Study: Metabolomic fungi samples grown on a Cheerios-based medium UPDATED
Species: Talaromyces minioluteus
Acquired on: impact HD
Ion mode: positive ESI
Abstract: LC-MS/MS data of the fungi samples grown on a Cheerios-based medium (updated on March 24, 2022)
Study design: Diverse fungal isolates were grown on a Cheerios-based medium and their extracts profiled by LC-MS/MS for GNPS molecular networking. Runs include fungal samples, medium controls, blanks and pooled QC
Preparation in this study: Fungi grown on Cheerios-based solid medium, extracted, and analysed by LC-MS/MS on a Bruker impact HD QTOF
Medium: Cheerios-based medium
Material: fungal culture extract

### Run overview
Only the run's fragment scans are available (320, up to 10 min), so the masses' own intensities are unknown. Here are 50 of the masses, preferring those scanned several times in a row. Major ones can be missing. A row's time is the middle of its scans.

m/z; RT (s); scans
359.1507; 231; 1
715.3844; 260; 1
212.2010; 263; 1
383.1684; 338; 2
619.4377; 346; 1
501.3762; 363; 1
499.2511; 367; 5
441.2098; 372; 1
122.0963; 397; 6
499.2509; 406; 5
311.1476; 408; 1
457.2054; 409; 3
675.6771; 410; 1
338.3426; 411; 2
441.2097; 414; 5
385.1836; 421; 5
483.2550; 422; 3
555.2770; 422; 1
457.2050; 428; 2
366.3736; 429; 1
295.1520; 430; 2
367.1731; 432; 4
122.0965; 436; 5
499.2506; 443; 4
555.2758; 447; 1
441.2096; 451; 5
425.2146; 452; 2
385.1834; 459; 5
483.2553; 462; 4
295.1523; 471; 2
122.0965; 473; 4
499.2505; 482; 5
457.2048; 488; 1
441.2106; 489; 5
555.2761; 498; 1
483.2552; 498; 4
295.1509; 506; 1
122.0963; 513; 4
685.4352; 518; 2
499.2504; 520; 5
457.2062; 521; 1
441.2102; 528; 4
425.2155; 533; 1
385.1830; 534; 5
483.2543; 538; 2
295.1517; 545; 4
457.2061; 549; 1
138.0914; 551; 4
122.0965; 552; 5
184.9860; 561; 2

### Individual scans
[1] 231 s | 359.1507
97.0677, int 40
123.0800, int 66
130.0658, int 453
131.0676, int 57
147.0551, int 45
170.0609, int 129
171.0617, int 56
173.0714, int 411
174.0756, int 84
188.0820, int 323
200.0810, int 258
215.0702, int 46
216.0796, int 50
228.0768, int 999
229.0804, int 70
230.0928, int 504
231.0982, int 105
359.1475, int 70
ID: Ion C21H19N4O2+, likely [M+H]+ of C21H18N4O2; structure open.
Assigned peaks: 359.1475 = precursor | 230.0928 = C12H12N3O2+ | 228.0768 = C12H10N3O2+ | 216.0796 = C16H10N+ | 200.0810 = C11H10N3O+ | 188.0820 = C10H10N3O+ | 173.0714 = C10H9N2O+ | 170.0609 = C11H8NO+ | 147.0551 = C8H7N2O+ | 130.0658 = C9H8N+ | 123.0800 = C8H11O+

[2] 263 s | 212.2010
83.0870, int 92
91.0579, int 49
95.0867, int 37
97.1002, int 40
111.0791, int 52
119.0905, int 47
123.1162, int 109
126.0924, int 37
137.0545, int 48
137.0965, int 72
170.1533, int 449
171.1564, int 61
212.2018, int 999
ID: Ion C13H26NO+, likely [M+H]+ of C13H25NO; structure open.
Possible structures for C13H25NO [M+H]+ (probability): N-Ethyl-4-menthane-3-carboxamide, CCNC(=O)C1CC(C)CCC1C(C)C: 33% | not listed: 67%
Assigned peaks: 212.2018 = precursor | 170.1533 = C10H20NO+ loss of C3H6 | 123.1162 = C9H15+ loss of C4H11NO | 111.0791 = C7H11O+ | 97.1002 = C7H13+

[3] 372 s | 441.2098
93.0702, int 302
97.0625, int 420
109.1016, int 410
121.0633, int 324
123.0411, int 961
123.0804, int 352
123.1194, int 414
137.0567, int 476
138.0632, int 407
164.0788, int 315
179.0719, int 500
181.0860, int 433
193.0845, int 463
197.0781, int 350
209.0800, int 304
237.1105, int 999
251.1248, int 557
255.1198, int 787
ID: Ion C20H34NaO9+, likely [M+Na]+ of C20H34O9; structure open. This scan alone may not settle the call.
Assigned peaks: 251.1248 = C12H20NaO4+ | 123.0804 = C8H11O+ | 109.1016 = C8H13+ | 97.0625 = C4H10NaO+ | 93.0702 = C7H9+

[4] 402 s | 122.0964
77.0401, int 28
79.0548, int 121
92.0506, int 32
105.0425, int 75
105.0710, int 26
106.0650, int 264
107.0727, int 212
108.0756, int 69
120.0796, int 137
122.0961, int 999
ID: Ion C8H12N+, likely [M+H]+ of C8H11N; structure open.
Possible structures for C8H11N [M+H]+ (probability): 2,4,6-Trimethylpyridine, Cc1cc(C)nc(C)c1: 38% | 2,3,6-trimethylpyridine, Cc1ccc(C)c(C)n1: 4% | not listed: 58%
Assigned peaks: 122.0961 = precursor | 107.0727 = C7H9N+• | 106.0650 = C7H8N+ loss of CH4 | 79.0548 = C6H7+ loss of C2H5N

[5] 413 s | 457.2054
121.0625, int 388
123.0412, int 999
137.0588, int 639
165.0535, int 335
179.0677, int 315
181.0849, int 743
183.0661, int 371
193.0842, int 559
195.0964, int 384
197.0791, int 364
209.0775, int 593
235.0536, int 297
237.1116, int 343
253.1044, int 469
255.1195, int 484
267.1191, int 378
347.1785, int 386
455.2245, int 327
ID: Ion C20H34NaO10+, likely [M+Na]+ of C20H34O10; structure open. This scan alone may not settle the call.
Assigned peaks: 253.1044 = C11H18NaO5+

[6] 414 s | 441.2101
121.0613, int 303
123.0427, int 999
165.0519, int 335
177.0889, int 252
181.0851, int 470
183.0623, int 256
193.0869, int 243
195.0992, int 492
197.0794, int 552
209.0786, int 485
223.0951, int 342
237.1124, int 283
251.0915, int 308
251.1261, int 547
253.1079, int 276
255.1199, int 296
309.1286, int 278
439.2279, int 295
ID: Ion C20H34NaO9+, likely [M+Na]+ of C20H34O9; structure open. This scan alone may not settle the call.
Assigned peaks: 309.1286 = C14H22NaO6+ | 253.1079 = C13H17O5+

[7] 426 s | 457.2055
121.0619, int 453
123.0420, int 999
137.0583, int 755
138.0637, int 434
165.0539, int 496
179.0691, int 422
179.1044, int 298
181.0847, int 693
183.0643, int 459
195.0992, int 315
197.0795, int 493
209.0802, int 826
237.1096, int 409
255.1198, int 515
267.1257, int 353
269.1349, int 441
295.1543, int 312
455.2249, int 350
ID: Ion C20H34NaO10+, likely [M+Na]+ of C20H34O10; structure open. This scan alone may not settle the call.
Assigned peaks: 269.1349 = C12H22NaO5+

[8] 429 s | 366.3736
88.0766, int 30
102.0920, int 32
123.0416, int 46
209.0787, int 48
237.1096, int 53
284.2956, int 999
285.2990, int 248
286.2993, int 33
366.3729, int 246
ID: Likely N-cyclohexyloctadecanamide, CCCCCCCCCCCCCCCCCC(=O)NC1CCCCC1 or a close isomer (C24H47NO, [M+H]+).
Assigned peaks: 366.3729 = precursor | 284.2956 = C18H38NO+ loss of C6H10

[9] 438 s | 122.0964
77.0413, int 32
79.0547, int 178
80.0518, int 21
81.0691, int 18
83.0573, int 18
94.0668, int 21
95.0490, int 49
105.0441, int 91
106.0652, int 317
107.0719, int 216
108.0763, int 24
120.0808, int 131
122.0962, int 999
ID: Ion C8H12N+, likely [M+H]+ of C8H11N; structure open.
Possible structures for C8H11N [M+H]+ (probability): 2,4,6-Trimethylpyridine, Cc1cc(C)nc(C)c1: 38% | 2,3,6-trimethylpyridine, Cc1ccc(C)c(C)n1: 4% | not listed: 58%
Assigned peaks: 122.0962 = precursor | 107.0719 = C7H9N+• | 106.0652 = C7H8N+ loss of CH4 | 81.0691 = C6H9+ loss of C2H3N | 79.0547 = C6H7+ loss of C2H5N

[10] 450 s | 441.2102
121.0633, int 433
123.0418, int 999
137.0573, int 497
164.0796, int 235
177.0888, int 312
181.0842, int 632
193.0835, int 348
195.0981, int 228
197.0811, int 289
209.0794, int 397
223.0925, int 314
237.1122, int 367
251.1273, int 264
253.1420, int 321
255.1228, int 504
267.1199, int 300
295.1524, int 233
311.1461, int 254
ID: Ion C20H34NaO9+, likely [M+Na]+ of C20H34O9; structure open. This scan alone may not settle the call.
Assigned peaks: 251.1273 = C14H19O4+

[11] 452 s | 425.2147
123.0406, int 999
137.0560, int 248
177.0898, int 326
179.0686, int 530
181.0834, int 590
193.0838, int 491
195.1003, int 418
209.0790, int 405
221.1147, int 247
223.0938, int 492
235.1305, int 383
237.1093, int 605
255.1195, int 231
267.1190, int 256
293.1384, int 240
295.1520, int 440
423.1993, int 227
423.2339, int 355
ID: Ion C20H34NaO8+, likely [M+Na]+ of C20H34O8; structure open.
Assigned peaks: 221.1147 = C11H18NaO3+

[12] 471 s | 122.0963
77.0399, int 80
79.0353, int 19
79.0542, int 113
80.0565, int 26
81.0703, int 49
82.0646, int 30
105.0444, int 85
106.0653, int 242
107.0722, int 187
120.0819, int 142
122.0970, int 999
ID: Ion C8H12N+, likely [M+H]+ of C8H11N; structure open.
Possible structures for C8H11N [M+H]+ (probability): 2,4,6-Trimethylpyridine, Cc1cc(C)nc(C)c1: 38% | 2,3,6-trimethylpyridine, Cc1ccc(C)c(C)n1: 4% | not listed: 58%
Assigned peaks: 122.0970 = precursor | 107.0722 = C7H9N+• | 106.0653 = C7H8N+ loss of CH4 | 82.0646 = C5H8N+ loss of C3H4 | 81.0703 = C6H9+ loss of C2H3N | 79.0542 = C6H7+ loss of C2H5N

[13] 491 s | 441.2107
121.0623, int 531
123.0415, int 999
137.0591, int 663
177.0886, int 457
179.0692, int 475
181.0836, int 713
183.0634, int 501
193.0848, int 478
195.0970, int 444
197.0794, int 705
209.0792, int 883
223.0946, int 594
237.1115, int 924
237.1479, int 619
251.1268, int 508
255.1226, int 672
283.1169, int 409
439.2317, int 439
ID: Ion C20H34NaO9+, likely [M+Na]+ of C20H34O9; structure open. This scan alone may not settle the call.
Assigned peaks: 283.1169 = C14H19O6+ | 251.1268 = C14H19O4+ | 237.1479 = C14H21O3+

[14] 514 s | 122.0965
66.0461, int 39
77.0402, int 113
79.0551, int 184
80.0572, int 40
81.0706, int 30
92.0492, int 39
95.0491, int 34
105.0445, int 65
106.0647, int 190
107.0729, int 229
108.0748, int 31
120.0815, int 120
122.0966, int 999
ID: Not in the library, but it fragments like 3,5-Dimethylpyridine (Cc1cncc(C)c1) offset by +14.0157 = +CH2. So [M+H]+ of C8H11N. Reads as one more CH2 (methylated form or homolog). The formula is firmer than the structure.
Assigned peaks: 122.0966 = precursor | 107.0729 = C7H9N+• | 106.0647 = C7H8N+ loss of CH4 | 92.0492 = C6H6N+ loss of C2H6 | 81.0706 = C6H9+ loss of C2H3N | 79.0551 = C6H7+ loss of C2H5N

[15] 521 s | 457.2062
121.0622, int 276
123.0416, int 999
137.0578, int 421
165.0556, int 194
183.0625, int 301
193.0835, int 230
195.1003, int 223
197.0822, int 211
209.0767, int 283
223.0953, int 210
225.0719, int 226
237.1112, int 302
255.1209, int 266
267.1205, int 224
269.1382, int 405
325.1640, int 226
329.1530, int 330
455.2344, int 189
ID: Ion C20H34NaO10+, likely [M+Na]+ of C20H34O10; structure open.
Assigned peaks: 325.1640 = C17H25O6+ | 269.1382 = C14H21O5+ | 225.0719 = C9H14NaO5+

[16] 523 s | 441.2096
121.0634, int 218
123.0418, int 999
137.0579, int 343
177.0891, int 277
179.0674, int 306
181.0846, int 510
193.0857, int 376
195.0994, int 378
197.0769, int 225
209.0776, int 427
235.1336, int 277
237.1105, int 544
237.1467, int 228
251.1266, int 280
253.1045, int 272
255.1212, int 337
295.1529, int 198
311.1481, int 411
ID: Ion C20H34NaO9+, likely [M+Na]+ of C20H34O9; structure open. This scan alone may not settle the call.

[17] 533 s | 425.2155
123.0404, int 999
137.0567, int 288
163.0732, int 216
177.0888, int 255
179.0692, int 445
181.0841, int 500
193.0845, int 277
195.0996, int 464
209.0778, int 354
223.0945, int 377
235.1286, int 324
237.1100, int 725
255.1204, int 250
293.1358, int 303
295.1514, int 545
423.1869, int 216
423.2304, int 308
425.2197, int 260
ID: Ion C20H34NaO8+, likely [M+Na]+ of C20H34O8; structure open.
Assigned peaks: 293.1358 = C14H22NaO5+

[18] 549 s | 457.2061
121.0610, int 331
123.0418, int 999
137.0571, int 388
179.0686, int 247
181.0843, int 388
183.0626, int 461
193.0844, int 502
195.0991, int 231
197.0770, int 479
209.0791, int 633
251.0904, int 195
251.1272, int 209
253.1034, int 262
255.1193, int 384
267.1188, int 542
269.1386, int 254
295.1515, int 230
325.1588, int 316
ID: Ion C20H34NaO10+, likely [M+Na]+ of C20H34O10; structure open. This scan alone may not settle the call.
Assigned peaks: 269.1386 = C14H21O5+ | 253.1034 = C11H18NaO5+ | 251.1272 = C14H19O4+

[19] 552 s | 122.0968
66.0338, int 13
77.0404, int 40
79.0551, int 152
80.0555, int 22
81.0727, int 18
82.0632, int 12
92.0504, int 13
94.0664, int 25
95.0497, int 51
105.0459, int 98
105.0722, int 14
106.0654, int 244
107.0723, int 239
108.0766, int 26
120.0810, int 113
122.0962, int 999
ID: Ion C8H12N+, likely [M+H]+ of C8H11N; structure open.
Possible structures for C8H11N [M+H]+ (probability): 2,4,6-Trimethylpyridine, Cc1cc(C)nc(C)c1: 38% | 2,3,6-trimethylpyridine, Cc1ccc(C)c(C)n1: 4% | not listed: 58%
Assigned peaks: 122.0962 = precursor | 107.0723 = C7H9N+• | 106.0654 = C7H8N+ loss of CH4 | 92.0504 = C6H6N+ loss of C2H6 | 79.0551 = C6H7+ loss of C2H5N | 66.0338 = C4H4N+ loss of C4H8

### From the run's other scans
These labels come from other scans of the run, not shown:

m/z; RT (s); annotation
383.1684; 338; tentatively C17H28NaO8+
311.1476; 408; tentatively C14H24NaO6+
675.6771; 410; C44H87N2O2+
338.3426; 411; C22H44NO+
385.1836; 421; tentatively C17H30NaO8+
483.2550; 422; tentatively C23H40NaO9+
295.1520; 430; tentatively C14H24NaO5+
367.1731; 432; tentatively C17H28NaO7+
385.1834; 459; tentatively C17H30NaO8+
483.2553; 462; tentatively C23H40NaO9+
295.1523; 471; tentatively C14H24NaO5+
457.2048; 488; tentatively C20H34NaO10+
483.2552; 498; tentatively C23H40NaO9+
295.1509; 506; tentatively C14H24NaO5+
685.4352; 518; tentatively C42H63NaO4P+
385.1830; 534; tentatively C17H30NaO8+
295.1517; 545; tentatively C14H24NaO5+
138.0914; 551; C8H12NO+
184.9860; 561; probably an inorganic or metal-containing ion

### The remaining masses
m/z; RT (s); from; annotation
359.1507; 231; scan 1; probably C21H18N4O2 [M+H]+
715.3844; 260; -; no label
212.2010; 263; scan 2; probably C13H25NO [M+H]+
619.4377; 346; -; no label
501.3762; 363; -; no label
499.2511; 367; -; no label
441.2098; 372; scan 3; probably C20H34O9 [M+Na]+
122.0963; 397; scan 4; probably C8H11N [M+H]+
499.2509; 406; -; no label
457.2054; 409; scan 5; probably C20H34O10 [M+Na]+
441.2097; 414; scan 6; probably C20H34O9 [M+Na]+
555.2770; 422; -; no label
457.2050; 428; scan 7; probably C20H34O10 [M+Na]+
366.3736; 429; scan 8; likely N-cyclohexyloctadecanamide or an isomer, C24H47NO [M+H]+, usually a lab contaminant
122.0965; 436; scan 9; probably C8H11N [M+H]+
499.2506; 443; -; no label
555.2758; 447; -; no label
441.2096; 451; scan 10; probably C20H34O9 [M+Na]+
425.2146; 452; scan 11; probably C20H34O8 [M+Na]+
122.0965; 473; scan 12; probably C8H11N [M+H]+
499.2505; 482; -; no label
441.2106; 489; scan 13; probably C20H34O9 [M+Na]+
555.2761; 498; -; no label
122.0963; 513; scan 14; probably C8H11N [M+H]+
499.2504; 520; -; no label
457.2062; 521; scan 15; probably C20H34O10 [M+Na]+
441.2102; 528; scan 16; probably C20H34O9 [M+Na]+
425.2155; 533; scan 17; probably C20H34O8 [M+Na]+
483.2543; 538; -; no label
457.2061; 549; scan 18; probably C20H34O10 [M+Na]+
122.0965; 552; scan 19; probably C8H11N [M+H]+

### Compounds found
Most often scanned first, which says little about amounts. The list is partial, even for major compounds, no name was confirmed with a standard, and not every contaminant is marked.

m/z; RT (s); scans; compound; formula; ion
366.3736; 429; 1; likely N-cyclohexyloctadecanamide or an isomer, usually a lab contaminant; C24H47NO; [M+H]+